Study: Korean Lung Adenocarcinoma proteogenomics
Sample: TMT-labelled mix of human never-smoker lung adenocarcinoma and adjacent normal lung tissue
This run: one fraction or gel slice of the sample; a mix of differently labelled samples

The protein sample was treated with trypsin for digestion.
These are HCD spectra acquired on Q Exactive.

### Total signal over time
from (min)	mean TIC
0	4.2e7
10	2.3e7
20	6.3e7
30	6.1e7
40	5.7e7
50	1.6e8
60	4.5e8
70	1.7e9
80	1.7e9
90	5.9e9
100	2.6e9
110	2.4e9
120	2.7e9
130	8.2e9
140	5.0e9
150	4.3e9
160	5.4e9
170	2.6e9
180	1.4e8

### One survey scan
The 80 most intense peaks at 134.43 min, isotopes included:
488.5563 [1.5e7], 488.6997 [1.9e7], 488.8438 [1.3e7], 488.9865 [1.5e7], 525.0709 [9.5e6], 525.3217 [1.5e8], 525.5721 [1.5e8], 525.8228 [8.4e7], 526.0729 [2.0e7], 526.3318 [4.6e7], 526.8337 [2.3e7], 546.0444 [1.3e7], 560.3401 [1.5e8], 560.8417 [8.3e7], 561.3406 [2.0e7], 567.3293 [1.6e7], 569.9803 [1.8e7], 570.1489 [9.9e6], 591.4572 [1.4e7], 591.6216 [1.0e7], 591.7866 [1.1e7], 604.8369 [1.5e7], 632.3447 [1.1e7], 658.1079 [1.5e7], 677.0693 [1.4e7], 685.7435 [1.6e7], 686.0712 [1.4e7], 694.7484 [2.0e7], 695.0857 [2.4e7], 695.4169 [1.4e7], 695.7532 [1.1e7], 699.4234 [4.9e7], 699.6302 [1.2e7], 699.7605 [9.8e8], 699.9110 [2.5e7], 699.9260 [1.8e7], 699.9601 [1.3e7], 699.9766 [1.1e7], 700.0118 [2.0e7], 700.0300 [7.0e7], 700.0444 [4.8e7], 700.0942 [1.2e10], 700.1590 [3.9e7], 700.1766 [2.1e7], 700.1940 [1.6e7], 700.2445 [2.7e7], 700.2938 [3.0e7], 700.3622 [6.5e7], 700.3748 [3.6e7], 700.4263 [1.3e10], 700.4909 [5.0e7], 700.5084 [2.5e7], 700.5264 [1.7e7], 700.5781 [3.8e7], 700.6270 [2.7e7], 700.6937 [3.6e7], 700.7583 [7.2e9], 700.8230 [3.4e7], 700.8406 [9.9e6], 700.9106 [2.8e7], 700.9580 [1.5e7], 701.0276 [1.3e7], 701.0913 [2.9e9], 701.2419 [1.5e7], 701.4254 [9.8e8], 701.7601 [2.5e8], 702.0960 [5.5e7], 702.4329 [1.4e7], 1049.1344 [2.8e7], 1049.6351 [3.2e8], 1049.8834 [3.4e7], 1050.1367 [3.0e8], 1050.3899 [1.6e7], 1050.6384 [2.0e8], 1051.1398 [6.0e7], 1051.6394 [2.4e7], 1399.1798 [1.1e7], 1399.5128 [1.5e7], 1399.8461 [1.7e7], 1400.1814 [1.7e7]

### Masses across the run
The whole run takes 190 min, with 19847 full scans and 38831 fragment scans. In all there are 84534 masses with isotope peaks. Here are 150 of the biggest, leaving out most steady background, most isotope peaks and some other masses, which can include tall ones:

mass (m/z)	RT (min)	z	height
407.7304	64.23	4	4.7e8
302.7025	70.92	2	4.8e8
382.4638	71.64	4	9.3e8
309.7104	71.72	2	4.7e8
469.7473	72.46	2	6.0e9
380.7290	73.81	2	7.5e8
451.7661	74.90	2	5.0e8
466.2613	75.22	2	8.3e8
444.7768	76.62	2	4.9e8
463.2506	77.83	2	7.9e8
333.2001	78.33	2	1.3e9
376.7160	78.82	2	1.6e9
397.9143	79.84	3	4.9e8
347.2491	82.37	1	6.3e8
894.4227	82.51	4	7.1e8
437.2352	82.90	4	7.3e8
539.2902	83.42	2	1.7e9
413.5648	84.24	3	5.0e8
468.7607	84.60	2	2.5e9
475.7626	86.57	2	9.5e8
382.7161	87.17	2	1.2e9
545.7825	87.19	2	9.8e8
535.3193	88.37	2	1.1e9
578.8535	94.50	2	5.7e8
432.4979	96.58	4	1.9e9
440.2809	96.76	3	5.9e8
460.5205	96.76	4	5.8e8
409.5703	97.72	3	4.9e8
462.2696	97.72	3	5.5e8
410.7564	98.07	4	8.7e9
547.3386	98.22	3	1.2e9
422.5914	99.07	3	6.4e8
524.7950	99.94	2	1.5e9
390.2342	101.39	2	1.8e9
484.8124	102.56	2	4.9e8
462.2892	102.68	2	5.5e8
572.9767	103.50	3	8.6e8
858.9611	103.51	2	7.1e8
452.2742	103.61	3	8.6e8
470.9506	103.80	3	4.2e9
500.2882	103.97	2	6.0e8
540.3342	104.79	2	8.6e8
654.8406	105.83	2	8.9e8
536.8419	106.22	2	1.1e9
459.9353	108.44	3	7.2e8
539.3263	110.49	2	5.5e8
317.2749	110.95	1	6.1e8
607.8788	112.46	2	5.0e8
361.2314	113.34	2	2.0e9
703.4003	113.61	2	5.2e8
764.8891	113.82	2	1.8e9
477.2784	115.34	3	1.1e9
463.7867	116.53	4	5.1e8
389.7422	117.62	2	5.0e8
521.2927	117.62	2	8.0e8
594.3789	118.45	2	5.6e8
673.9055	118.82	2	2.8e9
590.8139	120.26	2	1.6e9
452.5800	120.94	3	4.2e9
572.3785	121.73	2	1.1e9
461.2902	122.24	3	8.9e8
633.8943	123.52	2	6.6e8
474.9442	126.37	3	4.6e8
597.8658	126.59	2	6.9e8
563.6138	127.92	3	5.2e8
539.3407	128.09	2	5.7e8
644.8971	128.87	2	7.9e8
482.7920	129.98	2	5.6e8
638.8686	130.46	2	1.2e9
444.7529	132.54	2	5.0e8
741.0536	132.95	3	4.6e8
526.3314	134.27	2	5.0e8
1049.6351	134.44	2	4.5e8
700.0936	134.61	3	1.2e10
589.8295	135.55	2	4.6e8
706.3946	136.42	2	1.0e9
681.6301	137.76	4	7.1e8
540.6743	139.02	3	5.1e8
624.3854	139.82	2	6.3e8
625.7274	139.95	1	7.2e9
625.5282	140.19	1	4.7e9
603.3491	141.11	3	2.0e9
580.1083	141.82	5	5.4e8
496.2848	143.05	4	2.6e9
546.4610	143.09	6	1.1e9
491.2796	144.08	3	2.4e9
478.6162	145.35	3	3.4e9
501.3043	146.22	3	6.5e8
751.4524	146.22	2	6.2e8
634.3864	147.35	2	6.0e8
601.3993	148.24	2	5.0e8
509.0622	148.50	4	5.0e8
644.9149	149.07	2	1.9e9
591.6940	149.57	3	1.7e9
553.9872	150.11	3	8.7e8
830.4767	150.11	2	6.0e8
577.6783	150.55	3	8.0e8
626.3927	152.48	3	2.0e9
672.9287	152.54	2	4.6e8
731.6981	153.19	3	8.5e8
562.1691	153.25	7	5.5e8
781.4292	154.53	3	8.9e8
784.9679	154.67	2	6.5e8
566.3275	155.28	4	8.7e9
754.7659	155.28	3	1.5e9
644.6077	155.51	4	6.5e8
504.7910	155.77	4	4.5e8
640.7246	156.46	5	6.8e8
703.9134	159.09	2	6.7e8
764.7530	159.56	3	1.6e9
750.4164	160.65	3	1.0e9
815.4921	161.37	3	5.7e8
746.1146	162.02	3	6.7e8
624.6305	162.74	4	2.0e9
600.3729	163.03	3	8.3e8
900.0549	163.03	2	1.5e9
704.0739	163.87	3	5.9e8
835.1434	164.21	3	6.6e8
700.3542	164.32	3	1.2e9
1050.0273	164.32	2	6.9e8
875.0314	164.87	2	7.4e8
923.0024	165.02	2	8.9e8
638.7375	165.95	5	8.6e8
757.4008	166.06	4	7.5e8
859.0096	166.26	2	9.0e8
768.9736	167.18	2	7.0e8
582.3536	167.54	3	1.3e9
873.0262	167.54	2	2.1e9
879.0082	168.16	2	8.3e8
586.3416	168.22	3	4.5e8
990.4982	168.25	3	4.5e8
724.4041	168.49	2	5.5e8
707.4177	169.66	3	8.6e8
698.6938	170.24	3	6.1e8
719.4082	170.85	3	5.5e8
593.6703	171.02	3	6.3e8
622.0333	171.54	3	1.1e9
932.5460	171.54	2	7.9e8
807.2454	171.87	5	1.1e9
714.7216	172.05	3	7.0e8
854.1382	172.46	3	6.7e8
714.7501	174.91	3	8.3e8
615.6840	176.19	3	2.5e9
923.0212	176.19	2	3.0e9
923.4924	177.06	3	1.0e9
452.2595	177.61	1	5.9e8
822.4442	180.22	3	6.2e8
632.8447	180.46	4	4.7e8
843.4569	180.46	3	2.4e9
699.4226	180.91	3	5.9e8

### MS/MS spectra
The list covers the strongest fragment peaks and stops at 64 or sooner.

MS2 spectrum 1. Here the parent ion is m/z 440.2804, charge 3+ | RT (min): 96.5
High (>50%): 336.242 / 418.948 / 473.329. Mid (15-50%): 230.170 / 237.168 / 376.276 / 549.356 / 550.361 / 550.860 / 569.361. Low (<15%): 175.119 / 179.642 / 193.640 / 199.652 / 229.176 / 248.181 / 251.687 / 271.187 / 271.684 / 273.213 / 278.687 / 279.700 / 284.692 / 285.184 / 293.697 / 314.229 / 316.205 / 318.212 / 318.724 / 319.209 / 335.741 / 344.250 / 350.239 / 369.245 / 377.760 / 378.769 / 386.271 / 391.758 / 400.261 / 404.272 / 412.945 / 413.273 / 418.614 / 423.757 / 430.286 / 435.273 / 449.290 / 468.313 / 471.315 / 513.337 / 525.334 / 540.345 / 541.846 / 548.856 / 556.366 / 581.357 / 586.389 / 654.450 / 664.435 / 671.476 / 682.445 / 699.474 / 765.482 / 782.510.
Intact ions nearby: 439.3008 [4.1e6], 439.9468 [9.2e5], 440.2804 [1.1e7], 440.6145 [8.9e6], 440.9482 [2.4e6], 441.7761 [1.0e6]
Marked peaks: y1 376.276 | y2 473.329 | y2(2+) 237.168 | b1 386.271 | b1(2+) 193.640 | b3 586.389 | b3(2+) 293.697 | b4 699.474 | b4(2+) 350.239 | b5(2+) 423.757 | y3-CH4SO 556.366 | b2-NH3 468.313 | b3-NH3 569.361 | b3-H2O(2+) 284.692 | b3-NH3(2+) 285.184 | b4-NH3 682.445 | b5-CH4SO 782.510 | a4 671.476 | parent-CH4SO(3+) 418.948 | cleaved tag 230.170
Best match: (+229.16)-RVTIM(+15.99)PK(+229.16)
ID confidence: 0.99

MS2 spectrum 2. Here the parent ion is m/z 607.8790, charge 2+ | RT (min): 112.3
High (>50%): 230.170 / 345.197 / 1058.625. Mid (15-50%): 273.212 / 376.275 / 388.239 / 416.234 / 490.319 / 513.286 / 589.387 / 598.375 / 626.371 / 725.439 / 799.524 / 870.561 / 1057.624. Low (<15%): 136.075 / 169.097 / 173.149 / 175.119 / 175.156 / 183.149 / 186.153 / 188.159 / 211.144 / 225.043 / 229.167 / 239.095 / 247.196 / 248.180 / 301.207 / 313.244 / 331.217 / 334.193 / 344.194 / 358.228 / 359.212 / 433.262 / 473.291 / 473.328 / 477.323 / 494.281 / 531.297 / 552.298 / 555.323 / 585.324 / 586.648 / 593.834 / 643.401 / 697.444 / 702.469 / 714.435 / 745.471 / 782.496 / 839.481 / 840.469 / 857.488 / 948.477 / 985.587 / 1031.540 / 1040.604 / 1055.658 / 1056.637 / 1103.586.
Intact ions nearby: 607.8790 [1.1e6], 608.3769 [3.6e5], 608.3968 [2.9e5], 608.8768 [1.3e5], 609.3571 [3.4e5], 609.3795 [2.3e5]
Marked peaks: y1 376.275 | y2 490.319 | y3 589.387 | y4 702.469 | y5 799.524 | y6 870.561 | b1 345.197 | b2 416.234 | b3 513.286 | b4 626.371 | b5 725.439 | b6 839.481 | y2-NH3 473.291 | y5-NH3 782.496 | a2 388.239 | a4 598.375 | a5 697.444 | int. AP 169.097 | int. PI-CO 183.149 | int. PI 211.144 | cleaved tag 230.170
Best match: (+229.16)-DAPIVNK(+229.16)
ID confidence: 0.99

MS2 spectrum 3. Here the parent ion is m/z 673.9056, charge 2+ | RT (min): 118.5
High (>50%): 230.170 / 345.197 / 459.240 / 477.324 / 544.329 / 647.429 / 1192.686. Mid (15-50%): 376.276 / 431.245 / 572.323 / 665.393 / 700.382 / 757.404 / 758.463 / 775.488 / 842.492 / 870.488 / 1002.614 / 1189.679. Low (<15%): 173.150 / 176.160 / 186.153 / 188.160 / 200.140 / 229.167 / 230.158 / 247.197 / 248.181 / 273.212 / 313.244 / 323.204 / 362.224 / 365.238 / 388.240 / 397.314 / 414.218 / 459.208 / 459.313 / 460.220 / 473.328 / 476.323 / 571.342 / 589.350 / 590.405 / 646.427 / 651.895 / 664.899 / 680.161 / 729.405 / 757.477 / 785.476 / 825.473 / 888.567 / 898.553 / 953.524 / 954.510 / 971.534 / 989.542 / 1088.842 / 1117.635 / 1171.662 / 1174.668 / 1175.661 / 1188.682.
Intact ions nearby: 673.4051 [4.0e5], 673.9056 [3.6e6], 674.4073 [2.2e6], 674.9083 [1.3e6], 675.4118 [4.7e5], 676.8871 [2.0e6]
Marked peaks: y1 376.276 | y2 477.324 | y3 590.405 | y4 647.429 | y5 775.488 | y6 888.567 | y7 1002.614 | b1 345.197 | b2 459.240 | b3 572.323 | b4 700.382 | b5 757.404 | b6 870.488 | b7 971.534 | y2-H2O 459.313 | y5-H2O 757.477 | y5-NH3 758.463 | b7-H2O 953.524 | b7-NH3 954.510 | a2 431.245 | a3 544.329 | a5 729.405 | a6 842.492 | parent-H2O(2+) 664.899 | parent-NH3(2+) 665.393 | cleaved tag 230.170
Best match: (+229.16)-DNIQGITK(+229.16)
ID confidence: 0.99

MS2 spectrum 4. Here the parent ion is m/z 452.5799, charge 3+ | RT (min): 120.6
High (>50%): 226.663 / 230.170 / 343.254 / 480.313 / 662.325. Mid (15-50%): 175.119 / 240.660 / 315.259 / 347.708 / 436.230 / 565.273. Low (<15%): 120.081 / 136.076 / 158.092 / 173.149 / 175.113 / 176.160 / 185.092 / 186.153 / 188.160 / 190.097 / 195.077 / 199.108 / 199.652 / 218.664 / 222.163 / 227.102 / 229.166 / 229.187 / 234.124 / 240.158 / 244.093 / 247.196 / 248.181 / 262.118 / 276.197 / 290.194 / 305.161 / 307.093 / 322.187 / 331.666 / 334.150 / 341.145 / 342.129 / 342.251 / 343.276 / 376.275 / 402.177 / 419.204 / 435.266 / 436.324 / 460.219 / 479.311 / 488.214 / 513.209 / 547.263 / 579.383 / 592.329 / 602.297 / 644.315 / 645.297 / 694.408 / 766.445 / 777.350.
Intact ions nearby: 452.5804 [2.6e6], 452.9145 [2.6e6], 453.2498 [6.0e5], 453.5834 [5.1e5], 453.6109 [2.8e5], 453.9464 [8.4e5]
Marked peaks: y1 175.119 | y2 322.187 | y3 436.230 | y4 565.273 | y5 662.325 | y5(2+) 331.666 | y6 777.350 | b1 343.254 | b2 480.313 | b2(2+) 240.660 | b3 579.383 | b3(2+) 290.194 | b4 694.408 | b4(2+) 347.708 | y1-NH3 158.092 | y2-NH3 305.161 | y3-NH3 419.204 | y4-H2O 547.263 | y5-H2O 644.315 | y5-NH3 645.297 | a1 315.259 | int. PE-CO 199.108 | int. PE 227.102 | int. NF-CO 234.124 | int. EN 244.093 | int. NF 262.118 | int. PEN 341.145 | int. DPE 342.129 | int. PENF 488.214 | imm F 120.081 | cleaved tag 230.170
Best match: (+229.16)-LHVDPENFR
ID confidence: 0.99

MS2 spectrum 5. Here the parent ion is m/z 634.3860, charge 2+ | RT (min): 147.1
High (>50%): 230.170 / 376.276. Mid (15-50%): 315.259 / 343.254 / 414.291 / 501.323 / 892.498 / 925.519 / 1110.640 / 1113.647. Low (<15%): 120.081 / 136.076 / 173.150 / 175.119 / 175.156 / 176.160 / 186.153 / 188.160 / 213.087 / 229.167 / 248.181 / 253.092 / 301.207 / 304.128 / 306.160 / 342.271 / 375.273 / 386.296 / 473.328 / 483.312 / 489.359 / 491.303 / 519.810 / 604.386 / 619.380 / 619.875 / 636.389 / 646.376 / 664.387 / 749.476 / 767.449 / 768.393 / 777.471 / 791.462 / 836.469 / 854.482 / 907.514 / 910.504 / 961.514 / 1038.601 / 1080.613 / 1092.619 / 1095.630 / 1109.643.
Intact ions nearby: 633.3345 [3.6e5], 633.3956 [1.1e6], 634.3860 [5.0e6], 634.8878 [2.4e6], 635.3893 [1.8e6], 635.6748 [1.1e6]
Marked peaks: y1 376.276 | y2 491.303 | y3 604.386 | y4 767.449 | y5 854.482 | y6 925.519 | b1 343.254 | b2 414.291 | b3 501.323 | b4 664.387 | b5 777.471 | b6 892.498 | y5-H2O 836.469 | y6-H2O 907.514 | b3-H2O 483.312 | b4-H2O 646.376 | a1 315.259 | a2 386.296 | a3 473.328 | a4 636.389 | a5 749.476 | imm Y 136.076 | cleaved tag 230.170
Best match: (+229.16)-LASYLDK(+229.16)
ID confidence: 0.99

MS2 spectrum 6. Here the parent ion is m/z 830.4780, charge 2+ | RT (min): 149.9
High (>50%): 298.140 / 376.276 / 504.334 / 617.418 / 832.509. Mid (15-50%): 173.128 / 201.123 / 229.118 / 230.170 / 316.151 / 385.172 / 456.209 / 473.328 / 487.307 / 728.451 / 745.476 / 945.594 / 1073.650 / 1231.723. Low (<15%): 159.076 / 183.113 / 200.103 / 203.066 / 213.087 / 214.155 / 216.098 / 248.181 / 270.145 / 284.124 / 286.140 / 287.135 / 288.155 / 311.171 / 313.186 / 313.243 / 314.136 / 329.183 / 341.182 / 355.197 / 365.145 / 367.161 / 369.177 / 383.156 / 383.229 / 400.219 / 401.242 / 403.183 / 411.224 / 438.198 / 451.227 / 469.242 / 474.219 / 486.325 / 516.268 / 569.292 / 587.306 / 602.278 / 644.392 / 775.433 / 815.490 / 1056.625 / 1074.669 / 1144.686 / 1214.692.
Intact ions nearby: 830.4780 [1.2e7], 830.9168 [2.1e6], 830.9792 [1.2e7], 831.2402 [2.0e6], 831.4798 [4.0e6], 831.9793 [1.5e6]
Marked peaks: y1 376.276 | y2 504.334 | y3 617.418 | y4 745.476 | y5 832.509 | y6 945.594 | y7 1073.650 | y8 1144.686 | y9 1231.723 | b2 229.118 | b3 316.151 | b5 516.268 | b6 587.306 | y2-H2O 486.325 | y2-NH3 487.307 | y4-NH3 728.451 | y5-NH3 815.490 | y7-NH3 1056.625 | y9-NH3 1214.692 | b3-H2O 298.140 | b4-H2O 411.224 | b6-H2O 569.292 | a2 201.123 | a3 288.155 | int. SA 159.076 | int. AQ 200.103 | int. DS 203.066 | int. SQ 216.098 | int. SAQ 287.135 | int. QLS-H2O 311.171 | int. AQL 313.186 | int. QLS 329.183 | int. LSAQ 400.219 | int. DSLS 403.183 | cleaved tag 230.170
Best match: IDSLSAQLSQLQK(+229.16)
ID confidence: 0.99

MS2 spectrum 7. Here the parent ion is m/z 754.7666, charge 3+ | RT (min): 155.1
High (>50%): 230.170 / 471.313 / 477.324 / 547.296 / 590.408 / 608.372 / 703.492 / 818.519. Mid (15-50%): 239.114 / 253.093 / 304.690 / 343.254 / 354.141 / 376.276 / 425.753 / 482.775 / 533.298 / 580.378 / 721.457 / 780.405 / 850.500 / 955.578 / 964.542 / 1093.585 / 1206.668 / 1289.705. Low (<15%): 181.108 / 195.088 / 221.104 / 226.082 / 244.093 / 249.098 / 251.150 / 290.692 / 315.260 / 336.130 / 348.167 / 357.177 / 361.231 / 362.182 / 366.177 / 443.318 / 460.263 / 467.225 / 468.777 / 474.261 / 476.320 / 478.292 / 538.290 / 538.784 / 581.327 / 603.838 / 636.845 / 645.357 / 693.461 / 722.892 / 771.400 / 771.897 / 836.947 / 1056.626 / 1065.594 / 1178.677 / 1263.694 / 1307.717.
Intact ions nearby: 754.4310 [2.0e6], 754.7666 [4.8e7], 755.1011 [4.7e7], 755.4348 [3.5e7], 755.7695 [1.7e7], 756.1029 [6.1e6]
Marked peaks: y1 376.276 | y2 477.324 | y3 590.408 | y4 703.492 | y5 818.519 | y6 955.578 | y6(2+) 478.292 | y7 1056.626 | b1 343.254 | b2 471.313 | b3 608.372 | b3(2+) 304.690 | b4 721.457 | b4(2+) 361.231 | b5 850.500 | b5(2+) 425.753 | b6 964.542 | b6(2+) 482.775 | b7 1093.585 | b7(2+) 547.296 | b8 1206.668 | b8(2+) 603.838 | b9 1307.717 | b10(2+) 722.892 | b11(2+) 780.405 | b12(2+) 836.947 | b6-NH3(2+) 474.261 | b7-H2O(2+) 538.290 | b7-NH3(2+) 538.784 | b9-H2O 1289.705 | b9-H2O(2+) 645.357 | b11-H2O(2+) 771.400 | b11-NH3(2+) 771.897 | a1 315.260 | a2 443.318 | a3 580.378 | a4 693.461 | a7 1065.594 | a8 1178.677 | int. TH-H2O 221.104 | int. EN-H2O 226.082 | int. TH 239.114 | int. EN 244.093 | int. HL 251.150 | int. HD 253.093 | int. THD-H2O 336.130 | int. THD 354.141 | int. LEN 357.177 | int. HDI 366.177 | int. LTHD 467.225 | cleaved tag 230.170
Best match: (+229.16)-LQHLENELTHDIITK(+229.16)
ID confidence: 0.99

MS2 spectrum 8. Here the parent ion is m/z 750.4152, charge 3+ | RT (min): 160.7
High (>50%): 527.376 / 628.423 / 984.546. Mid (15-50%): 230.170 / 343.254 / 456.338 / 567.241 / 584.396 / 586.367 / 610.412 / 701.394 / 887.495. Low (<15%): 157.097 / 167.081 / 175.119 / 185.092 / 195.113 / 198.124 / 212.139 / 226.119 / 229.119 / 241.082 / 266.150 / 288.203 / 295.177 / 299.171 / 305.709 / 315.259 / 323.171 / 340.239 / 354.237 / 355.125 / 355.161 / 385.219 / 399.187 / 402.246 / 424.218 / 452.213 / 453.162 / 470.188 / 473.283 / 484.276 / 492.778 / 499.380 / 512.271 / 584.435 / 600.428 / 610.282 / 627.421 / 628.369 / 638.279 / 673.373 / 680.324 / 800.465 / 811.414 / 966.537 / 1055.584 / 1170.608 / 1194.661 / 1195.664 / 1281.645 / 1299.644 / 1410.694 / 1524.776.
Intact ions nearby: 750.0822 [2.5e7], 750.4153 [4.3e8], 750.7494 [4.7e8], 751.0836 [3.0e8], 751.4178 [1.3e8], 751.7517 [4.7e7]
Marked peaks: y1 175.119 | y2 288.203 | y3 402.246 | y4 473.283 | y5 586.367 | y6 701.394 | y7 800.465 | y8 887.495 | y9 984.546 | y9(2+) 492.778 | y10 1055.584 | y11 1170.608 | y12 1299.644 | y14 1524.776 | y15(2+) 811.414 | b1 343.254 | b2 456.338 | b3 527.376 | b4 628.423 | b9 1194.661 | y3-NH3 385.219 | y9-H2O 966.537 | y12-H2O 1281.645 | y13-NH3 1410.694 | b4-H2O 610.412 | a1 315.259 | a3 499.380 | a4 600.428 | int. PS-CO 157.097 | int. PS-H2O 167.081 | int. PS 185.092 | int. PP 195.113 | int. PQ-CO 198.124 | int. PQ 226.119 | int. DI 229.119 | int. IAN 299.171 | int. PPQ 323.171 | int. PQE 355.161 | int. PSVD 399.187 | int. TPPQ 424.218 | int. PPQE 452.213 | int. PQED 470.188 | int. PSVDI 512.271 | int. PPQED 567.241 | int. PPQEDA 638.279 | cleaved tag 230.170
Best match: (+229.16)-ILATPPQEDAPSVDIANIR
ID confidence: 0.99

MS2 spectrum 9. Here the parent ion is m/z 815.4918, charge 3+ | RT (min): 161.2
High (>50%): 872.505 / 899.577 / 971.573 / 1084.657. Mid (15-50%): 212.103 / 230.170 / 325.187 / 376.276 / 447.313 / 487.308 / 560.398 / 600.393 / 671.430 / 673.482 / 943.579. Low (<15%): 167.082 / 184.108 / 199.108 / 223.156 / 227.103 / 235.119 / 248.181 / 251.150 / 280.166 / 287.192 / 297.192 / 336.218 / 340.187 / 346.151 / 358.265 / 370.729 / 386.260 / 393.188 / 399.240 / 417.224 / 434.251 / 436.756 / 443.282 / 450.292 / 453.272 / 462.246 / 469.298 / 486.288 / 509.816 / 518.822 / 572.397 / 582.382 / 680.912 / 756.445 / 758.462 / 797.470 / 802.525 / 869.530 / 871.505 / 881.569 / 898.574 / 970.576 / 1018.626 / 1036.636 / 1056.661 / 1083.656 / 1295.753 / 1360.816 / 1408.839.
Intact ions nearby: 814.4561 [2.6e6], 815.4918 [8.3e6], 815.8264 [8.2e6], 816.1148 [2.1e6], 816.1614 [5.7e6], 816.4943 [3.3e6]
Marked peaks: y1 376.276 | y2 447.313 | y3 560.398 | y4 673.482 | y5 802.525 | y6 899.577 | y6(2+) 450.292 | y7 1036.636 | y7(2+) 518.822 | y10 1360.816 | y10(2+) 680.912 | b1 287.192 | b2 386.260 | b3 487.308 | b4 600.393 | b5 671.430 | b6 758.462 | b8 872.505 | b9 971.573 | b10 1084.657 | b12 1295.753 | b13 1408.839 | y6-H2O 881.569 | y7-H2O 1018.626 | y7-H2O(2+) 509.816 | y17-H2O(2+) 970.576 | b3-H2O 469.298 | b4-H2O 582.382 | b7-H2O 797.470 | a2 358.265 | a4 572.397 | a9 943.579 | a10 1056.661 | int. PN-CO 184.108 | int. PE-CO 199.108 | int. PN 212.103 | int. IH-CO 223.156 | int. PE 227.103 | int. HP 235.119 | int. IH 251.150 | int. LPN 325.187 | int. PEL 340.187 | int. PELL 453.272 | int. PNIH 462.246 | cleaved tag 230.170
Best match: (+229.16)-GVTIASGGVLPNIHPELLAK(+229.16)
ID confidence: 0.99

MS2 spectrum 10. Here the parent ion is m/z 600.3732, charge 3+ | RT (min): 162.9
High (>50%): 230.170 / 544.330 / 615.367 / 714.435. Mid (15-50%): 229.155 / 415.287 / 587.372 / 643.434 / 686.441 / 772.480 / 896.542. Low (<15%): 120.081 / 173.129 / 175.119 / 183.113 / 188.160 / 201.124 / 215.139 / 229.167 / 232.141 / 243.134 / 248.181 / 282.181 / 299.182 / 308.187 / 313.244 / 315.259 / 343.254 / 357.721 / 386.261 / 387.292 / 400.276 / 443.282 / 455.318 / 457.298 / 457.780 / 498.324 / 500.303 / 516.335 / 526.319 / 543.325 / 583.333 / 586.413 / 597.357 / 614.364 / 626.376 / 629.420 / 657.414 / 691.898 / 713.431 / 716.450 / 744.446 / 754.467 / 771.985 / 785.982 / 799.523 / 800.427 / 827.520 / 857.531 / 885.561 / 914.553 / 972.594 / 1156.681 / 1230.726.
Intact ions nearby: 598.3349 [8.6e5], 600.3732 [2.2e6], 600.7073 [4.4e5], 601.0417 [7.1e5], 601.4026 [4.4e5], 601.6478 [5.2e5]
Marked peaks: y2 229.155 | y3 586.413 | y4 643.434 | y5 772.480 | y6 885.561 | y6(2+) 443.282 | y7 972.594 | b1 343.254 | b2 400.276 | b3 457.298 | b4 544.330 | b5 615.367 | b6 714.435 | b7 827.520 | b8 914.553 | b10 1156.681 | b12(2+) 785.982 | y5-H2O 754.467 | b4-H2O 526.319 | b5-H2O 597.357 | b8-H2O 896.542 | a1 315.259 | a4 516.335 | a5 587.372 | a6 686.441 | a7 799.523 | int. IS-CO 173.129 | int. IS-H2O 183.113 | int. IS 201.124 | int. LE-CO 215.139 | int. LE 243.134 | int. GK(+229.16)-CO 387.292 | int. GK(+229.16) 415.287 | int. K(+229.16)P 455.318 | int. LEGK(+229.16) 657.414 | cleaved tag 230.170
Best match: (+229.16)-LGGSAVISLEGK(+229.16)PL
ID confidence: 0.99

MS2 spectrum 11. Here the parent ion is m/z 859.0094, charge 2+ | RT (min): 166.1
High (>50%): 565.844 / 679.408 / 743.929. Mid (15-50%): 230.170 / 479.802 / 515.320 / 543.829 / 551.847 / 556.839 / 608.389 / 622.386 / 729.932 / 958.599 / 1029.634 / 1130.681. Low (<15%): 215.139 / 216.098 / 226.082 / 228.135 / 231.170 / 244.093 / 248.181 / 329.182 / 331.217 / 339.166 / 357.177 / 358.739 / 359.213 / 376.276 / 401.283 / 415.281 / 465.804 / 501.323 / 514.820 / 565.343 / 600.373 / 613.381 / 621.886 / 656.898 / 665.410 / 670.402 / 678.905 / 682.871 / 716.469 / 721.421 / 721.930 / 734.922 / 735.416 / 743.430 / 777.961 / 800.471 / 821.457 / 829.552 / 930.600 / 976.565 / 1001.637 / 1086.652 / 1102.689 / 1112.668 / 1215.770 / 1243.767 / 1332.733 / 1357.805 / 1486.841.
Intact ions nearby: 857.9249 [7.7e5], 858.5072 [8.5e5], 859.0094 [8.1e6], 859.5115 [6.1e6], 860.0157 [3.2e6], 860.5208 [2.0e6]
Marked peaks: y2 231.170 | b1 359.213 | b2 716.469 | b3 829.552 | b4 958.599 | b5 1029.634 | b5(2+) 515.320 | b6 1130.681 | b6(2+) 565.844 | b7 1243.767 | b7(2+) 622.386 | b8 1357.805 | b8(2+) 679.408 | b9 1486.841 | b9(2+) 743.929 | b10(2+) 800.471 | b6-H2O 1112.668 | b6-H2O(2+) 556.839 | b7-H2O(2+) 613.381 | b8-H2O(2+) 670.402 | b9-H2O(2+) 734.922 | b9-NH3(2+) 735.416 | a1 331.217 | a4 930.600 | a5 1001.637 | a6 1102.689 | a7 1215.770 | int. TI 215.139 | int. NE-CO 216.098 | int. NE-H2O 226.082 | int. IN 228.135 | int. NE 244.093 | int. TIN 329.182 | int. INE-H2O 339.166 | int. INE 357.177 | cleaved tag 230.170
Best match: (+229.16)-EK(+229.16)LEATINELV
ID confidence: 0.99

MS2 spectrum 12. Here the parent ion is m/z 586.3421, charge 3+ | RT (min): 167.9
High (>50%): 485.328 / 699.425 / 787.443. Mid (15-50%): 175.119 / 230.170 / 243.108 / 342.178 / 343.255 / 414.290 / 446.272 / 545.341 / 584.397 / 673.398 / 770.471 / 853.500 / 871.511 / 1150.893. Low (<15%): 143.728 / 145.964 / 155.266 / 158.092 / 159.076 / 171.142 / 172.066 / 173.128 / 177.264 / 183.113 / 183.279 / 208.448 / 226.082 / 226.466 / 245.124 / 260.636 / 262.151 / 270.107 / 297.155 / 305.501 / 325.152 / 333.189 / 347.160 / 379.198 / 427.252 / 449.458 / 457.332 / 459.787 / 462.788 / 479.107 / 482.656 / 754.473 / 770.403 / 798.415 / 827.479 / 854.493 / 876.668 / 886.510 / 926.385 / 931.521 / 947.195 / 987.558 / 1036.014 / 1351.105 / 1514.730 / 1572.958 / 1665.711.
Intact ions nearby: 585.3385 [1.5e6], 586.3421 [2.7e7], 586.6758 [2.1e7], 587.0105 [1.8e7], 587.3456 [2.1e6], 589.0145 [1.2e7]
Marked peaks: y1 175.119 | y2 262.151 | y3 333.189 | y4 446.272 | y5 545.341 | y6 673.398 | y7 787.443 | y8 886.510 | y9 987.558 | b1 343.255 | b2 414.290 | b3 485.328 | b4 584.397 | b5 699.425 | b7 871.511 | y1-NH3 158.092 | y2-NH3 245.124 | b7-H2O 853.500 | a3 457.332 | int. AS 159.076 | int. NQ 243.108 | int. VNQ 342.178 | cleaved tag 230.170
Best match: (+229.16)-LAAVDATVNQVLASR
ID confidence: 0.99

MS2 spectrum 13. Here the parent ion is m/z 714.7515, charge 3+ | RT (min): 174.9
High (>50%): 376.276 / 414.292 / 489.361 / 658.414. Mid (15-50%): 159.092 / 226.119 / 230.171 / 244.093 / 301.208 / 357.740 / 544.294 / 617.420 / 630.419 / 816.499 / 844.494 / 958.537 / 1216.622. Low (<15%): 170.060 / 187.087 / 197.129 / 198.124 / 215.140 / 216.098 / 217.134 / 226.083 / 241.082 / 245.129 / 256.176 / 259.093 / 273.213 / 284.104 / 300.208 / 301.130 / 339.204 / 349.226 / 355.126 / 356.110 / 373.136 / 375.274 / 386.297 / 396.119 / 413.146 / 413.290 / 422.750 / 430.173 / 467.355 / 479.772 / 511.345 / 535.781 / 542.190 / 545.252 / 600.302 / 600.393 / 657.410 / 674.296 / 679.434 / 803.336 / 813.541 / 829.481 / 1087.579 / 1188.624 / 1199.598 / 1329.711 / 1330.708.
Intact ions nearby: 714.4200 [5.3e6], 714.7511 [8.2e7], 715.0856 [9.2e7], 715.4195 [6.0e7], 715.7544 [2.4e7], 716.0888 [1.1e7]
Marked peaks: y1 376.276 | y2 489.361 | y3 617.420 | y4(2+) 357.740 | y5 813.541 | b1 301.208 | b2 414.292 | b3 511.345 | b4 658.414 | b5 844.494 | b6 958.537 | b7 1087.579 | b8 1216.622 | b9 1329.711 | y3-NH3 600.393 | y4-NH3(2+) 349.226 | b8-NH3 1199.598 | a1 273.213 | a2 386.297 | a4 630.419 | a5 816.499 | a8 1188.624 | int. VP 197.129 | int. PQ-CO 198.124 | int. NE-CO 216.098 | int. PF-CO 217.134 | int. NE-H2O 226.083 | int. PQ 226.119 | int. EE-H2O 241.082 | int. NE 244.093 | int. PF 245.129 | int. EE 259.093 | int. WN 301.130 | int. PQI 339.204 | int. NEE-H2O 355.126 | int. NEE 373.136 | int. WNE 430.173 | int. LPFW 544.294 | int. PFWN 545.252 | int. PFWNE 674.296 | int. PFWNEE 803.336 | imm W 159.092 | cleaved tag 230.171 | b9 M+1 1330.708
Best match: (+229.16)-ALPFWNEEIVPQIK(+229.16)
ID confidence: 0.99

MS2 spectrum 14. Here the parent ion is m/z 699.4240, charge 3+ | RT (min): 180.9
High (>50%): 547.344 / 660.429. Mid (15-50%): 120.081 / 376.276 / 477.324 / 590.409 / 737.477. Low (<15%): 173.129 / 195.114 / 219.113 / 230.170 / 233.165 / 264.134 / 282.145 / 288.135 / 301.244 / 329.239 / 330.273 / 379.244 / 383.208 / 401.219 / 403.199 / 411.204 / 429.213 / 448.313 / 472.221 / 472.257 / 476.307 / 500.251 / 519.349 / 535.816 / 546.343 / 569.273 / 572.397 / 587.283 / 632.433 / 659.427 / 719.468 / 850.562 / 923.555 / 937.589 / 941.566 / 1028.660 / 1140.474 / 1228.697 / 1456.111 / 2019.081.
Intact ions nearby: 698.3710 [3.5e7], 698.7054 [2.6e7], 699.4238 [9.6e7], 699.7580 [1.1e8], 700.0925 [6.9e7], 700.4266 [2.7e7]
Marked peaks: y1 376.276 | y2 477.324 | y3 590.409 | y4 737.477 | y5 850.562 | y6 937.589 | b1 329.239 | b2 476.307 | b3 547.344 | b4 660.429 | b7 941.566 | y3-H2O 572.397 | y4-H2O 719.468 | b7-H2O 923.555 | b10-H2O 1228.697 | a1 301.244 | a2 448.313 | a3 519.349 | a4 632.433 | int. PP 195.114 | int. FA 219.113 | int. PPS-H2O 264.134 | int. PPS 282.145 | int. PSFA 403.199 | int. PPSF 429.213 | int. PPSFA 500.251 | int. PPSFAS 587.283 | imm F 120.081 | cleaved tag 230.170
Best match: (+229.16)-VFAIPPSFASIFLTK(+229.16)
ID confidence: 0.99

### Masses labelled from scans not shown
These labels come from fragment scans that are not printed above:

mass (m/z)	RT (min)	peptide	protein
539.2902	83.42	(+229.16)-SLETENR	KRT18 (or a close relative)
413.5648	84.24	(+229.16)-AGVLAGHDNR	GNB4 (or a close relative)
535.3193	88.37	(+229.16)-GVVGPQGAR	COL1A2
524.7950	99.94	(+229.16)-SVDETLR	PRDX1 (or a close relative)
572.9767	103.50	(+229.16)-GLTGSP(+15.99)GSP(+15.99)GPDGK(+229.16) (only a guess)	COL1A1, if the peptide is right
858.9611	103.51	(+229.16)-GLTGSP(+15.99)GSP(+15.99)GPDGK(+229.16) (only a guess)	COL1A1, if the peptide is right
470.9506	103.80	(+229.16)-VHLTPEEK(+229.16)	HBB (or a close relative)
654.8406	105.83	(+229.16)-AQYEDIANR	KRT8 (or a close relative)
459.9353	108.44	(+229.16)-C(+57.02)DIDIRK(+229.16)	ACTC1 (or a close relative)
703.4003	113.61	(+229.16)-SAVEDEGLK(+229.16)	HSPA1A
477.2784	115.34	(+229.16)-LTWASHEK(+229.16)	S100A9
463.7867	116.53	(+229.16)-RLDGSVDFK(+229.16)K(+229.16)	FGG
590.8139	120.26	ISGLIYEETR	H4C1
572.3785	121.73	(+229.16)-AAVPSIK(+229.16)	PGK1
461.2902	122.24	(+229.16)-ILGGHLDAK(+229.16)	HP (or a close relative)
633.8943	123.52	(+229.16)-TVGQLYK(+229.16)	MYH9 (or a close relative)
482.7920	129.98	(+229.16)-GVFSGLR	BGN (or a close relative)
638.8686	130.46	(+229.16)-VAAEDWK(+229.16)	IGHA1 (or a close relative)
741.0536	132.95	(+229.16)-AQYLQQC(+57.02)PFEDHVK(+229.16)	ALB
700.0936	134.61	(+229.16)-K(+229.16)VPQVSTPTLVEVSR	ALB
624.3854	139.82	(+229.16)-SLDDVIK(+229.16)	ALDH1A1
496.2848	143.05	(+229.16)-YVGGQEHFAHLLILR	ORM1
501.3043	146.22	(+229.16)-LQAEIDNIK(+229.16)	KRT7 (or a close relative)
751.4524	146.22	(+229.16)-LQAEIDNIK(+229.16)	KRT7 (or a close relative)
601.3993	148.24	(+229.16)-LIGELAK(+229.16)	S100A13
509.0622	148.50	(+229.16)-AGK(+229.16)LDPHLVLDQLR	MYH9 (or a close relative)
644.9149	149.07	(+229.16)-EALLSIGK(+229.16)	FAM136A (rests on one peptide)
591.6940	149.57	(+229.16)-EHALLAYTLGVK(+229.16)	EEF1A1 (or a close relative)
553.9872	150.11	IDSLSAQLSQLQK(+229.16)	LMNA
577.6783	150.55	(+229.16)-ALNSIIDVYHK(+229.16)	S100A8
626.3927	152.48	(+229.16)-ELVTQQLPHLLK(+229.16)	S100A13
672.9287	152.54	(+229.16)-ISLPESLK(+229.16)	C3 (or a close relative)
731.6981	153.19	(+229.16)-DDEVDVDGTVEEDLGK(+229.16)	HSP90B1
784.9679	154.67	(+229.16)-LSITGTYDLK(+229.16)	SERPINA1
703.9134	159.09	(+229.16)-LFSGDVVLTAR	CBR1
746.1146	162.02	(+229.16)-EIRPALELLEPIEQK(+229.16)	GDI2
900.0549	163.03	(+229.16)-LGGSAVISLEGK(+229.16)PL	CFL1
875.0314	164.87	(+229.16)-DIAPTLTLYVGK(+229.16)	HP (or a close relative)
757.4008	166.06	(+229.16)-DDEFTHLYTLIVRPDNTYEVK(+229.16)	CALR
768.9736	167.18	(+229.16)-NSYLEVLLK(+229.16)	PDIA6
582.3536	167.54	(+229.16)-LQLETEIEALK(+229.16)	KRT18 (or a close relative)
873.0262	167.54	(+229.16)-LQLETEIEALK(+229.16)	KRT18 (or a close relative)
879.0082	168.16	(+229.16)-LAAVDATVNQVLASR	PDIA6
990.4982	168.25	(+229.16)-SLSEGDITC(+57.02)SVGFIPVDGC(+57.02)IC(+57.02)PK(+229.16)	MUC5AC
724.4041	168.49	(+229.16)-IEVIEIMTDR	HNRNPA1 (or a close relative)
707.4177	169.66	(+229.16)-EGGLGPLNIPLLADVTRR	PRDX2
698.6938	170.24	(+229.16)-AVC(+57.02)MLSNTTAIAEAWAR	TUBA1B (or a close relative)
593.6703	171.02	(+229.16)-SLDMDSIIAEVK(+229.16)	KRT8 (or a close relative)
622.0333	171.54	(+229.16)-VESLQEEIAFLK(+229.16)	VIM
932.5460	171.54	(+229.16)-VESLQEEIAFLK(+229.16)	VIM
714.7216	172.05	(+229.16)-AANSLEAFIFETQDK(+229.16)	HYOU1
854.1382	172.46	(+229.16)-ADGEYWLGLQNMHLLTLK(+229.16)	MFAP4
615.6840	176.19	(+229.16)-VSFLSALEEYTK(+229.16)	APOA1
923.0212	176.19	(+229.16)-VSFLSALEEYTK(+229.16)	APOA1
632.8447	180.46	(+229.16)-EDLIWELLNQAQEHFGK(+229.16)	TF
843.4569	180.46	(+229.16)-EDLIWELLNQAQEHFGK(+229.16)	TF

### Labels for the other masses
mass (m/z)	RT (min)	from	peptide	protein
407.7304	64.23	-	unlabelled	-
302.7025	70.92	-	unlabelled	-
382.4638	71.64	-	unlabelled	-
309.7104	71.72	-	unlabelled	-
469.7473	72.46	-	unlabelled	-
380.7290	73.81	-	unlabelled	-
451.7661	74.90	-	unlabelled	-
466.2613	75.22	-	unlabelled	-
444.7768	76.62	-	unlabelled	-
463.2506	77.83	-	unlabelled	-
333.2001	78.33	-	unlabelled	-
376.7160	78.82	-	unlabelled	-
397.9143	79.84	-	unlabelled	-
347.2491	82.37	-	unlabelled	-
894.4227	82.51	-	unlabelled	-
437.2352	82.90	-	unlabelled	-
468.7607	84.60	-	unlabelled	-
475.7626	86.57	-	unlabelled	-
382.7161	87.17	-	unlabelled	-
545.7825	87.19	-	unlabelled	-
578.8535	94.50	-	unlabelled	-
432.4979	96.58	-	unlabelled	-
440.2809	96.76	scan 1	(+229.16)-RVTIM(+15.99)PK(+229.16)	H3C1 (or a close relative)
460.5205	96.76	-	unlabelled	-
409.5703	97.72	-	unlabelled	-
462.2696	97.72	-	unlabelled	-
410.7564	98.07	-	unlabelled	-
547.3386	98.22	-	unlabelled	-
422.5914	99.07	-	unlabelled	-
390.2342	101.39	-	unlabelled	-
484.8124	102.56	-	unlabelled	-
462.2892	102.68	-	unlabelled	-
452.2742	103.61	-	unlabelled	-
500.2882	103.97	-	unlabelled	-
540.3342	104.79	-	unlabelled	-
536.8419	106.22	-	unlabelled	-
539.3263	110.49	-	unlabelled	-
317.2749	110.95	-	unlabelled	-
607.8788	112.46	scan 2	(+229.16)-DAPIVNK(+229.16)	FN1
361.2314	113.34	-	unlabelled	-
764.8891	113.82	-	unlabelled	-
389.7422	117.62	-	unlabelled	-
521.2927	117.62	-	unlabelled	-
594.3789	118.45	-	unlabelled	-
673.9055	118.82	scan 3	(+229.16)-DNIQGITK(+229.16)	H4C1 (or a close relative)
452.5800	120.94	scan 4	(+229.16)-LHVDPENFR	HBB (or a close relative)
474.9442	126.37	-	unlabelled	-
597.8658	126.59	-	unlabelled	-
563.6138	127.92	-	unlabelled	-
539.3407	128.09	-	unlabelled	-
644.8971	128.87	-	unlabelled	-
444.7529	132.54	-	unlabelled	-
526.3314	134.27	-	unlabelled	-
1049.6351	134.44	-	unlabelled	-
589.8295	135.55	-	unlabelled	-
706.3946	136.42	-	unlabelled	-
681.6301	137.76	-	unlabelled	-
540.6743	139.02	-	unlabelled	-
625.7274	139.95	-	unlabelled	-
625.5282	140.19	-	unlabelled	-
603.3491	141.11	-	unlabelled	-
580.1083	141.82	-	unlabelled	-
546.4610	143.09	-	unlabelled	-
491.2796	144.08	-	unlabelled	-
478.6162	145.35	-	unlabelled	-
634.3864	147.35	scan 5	(+229.16)-LASYLDK(+229.16)	KRT19 (or a close relative)
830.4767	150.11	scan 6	IDSLSAQLSQLQK(+229.16)	LMNA
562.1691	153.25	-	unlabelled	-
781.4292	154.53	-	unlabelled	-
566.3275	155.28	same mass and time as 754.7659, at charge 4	(+229.16)-LQHLENELTHDIITK(+229.16)	SERPINA1
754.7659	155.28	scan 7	(+229.16)-LQHLENELTHDIITK(+229.16)	SERPINA1
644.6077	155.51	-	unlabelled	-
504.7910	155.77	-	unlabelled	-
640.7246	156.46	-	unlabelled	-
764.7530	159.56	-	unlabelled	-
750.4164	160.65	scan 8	(+229.16)-ILATPPQEDAPSVDIANIR	TKT
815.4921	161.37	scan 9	(+229.16)-GVTIASGGVLPNIHPELLAK(+229.16)	MACROH2A1
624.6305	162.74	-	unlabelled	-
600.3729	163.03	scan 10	(+229.16)-LGGSAVISLEGK(+229.16)PL	CFL1
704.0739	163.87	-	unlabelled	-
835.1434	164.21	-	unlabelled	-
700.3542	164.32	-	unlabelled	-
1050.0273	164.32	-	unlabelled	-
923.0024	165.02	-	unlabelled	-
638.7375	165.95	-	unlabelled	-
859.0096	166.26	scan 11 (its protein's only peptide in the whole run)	(+229.16)-EK(+229.16)LEATINELV	TXN (rests on one peptide)
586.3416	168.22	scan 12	(+229.16)-LAAVDATVNQVLASR	PDIA6
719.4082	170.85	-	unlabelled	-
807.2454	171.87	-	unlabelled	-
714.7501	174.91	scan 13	(+229.16)-ALPFWNEEIVPQIK(+229.16)	PGAM1 (or a close relative)
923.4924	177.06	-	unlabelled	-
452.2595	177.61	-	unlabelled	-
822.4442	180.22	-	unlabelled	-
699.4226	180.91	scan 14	(+229.16)-VFAIPPSFASIFLTK(+229.16)	IGHM (or a close relative)

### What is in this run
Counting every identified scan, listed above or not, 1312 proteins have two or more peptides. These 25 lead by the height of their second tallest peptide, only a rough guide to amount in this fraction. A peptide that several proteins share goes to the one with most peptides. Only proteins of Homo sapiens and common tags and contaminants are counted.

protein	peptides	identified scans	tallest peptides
Hemoglobin subunit beta (HBB, P68871)	10	36	1.0e10 4.2e9 4.2e9
Keratin, type I cytoskeletal 18 (KRT18, P05783)	13	29	2.1e9 1.7e9 3.6e8
Histone H4 (H4C1, P62805)	7	18	2.8e9 1.6e9 3.7e7
Peroxiredoxin-1 (PRDX1, Q06830)	3	8	1.9e9 1.5e9 1.5e6
Haptoglobin (HP, P00738)	5	12	8.9e8 7.4e8 2.8e8
Protein disulfide-isomerase A6 (PDIA6, Q15084)	5	10	8.3e8 7.0e8 1.0e8
Alpha-1-antitrypsin (SERPINA1, P01009)	15	27	1.5e9 6.5e8 9.6e7
Keratin, type II cytoskeletal 8 (KRT8, P05787)	15	23	8.9e8 6.3e8 2.7e8
Serotransferrin (TF, P02787)	14	22	2.4e9 5.3e8 2.2e8
Myosin-9 (MYH9, P35579)	34	59	6.6e8 5.0e8 4.9e8
Protein S100-A13 (S100A13, Q99584)	2	6	2.0e9 5.0e8
Albumin (ALB, P02768)	59	113	1.2e10 4.6e8 3.7e8
Mucin-5AC (MUC5AC, P98088)	31	39	4.5e8 4.3e8 3.6e8
Cofilin-1 (CFL1, P23528)	7	14	1.5e9 4.1e8 7.0e7
Filamin-A (FLNA, P21333)	28	40	4.1e8 3.7e8 3.3e8
Fibrinogen alpha chain (FGA, P02671)	17	28	3.6e8 3.4e8 1.1e8
Collagen alpha-1(I) chain (COL1A1, P02452)	16	32	8.6e8 3.3e8 8.8e7
Rab GDP dissociation inhibitor beta (GDI2, P50395)	3	6	6.7e8 2.9e8 0
Plectin (PLEC, Q15149)	40	55	2.9e8 2.5e8 2.4e8
Parkinson disease protein 7 (PARK7, Q99497)	3	5	2.7e8 2.5e8 4.0e7
Protein disulfide-isomerase A3 (PDIA3, P30101)	6	12	2.5e8 2.3e8 2.1e8
Collagen alpha-3(VI) chain (COL6A3, P12111)	28	52	5.1e8 2.2e8 1.4e8
Periostin (POSTN, Q15063)	14	20	2.5e8 2.2e8 8.7e7
Protein S100-A9 (S100A9, P06702)	3	8	1.1e9 2.2e8 7.7e7
Adenylyl cyclase-associated protein 1 (CAP1, Q01518)	6	12	2.1e8 2.1e8 8.6e7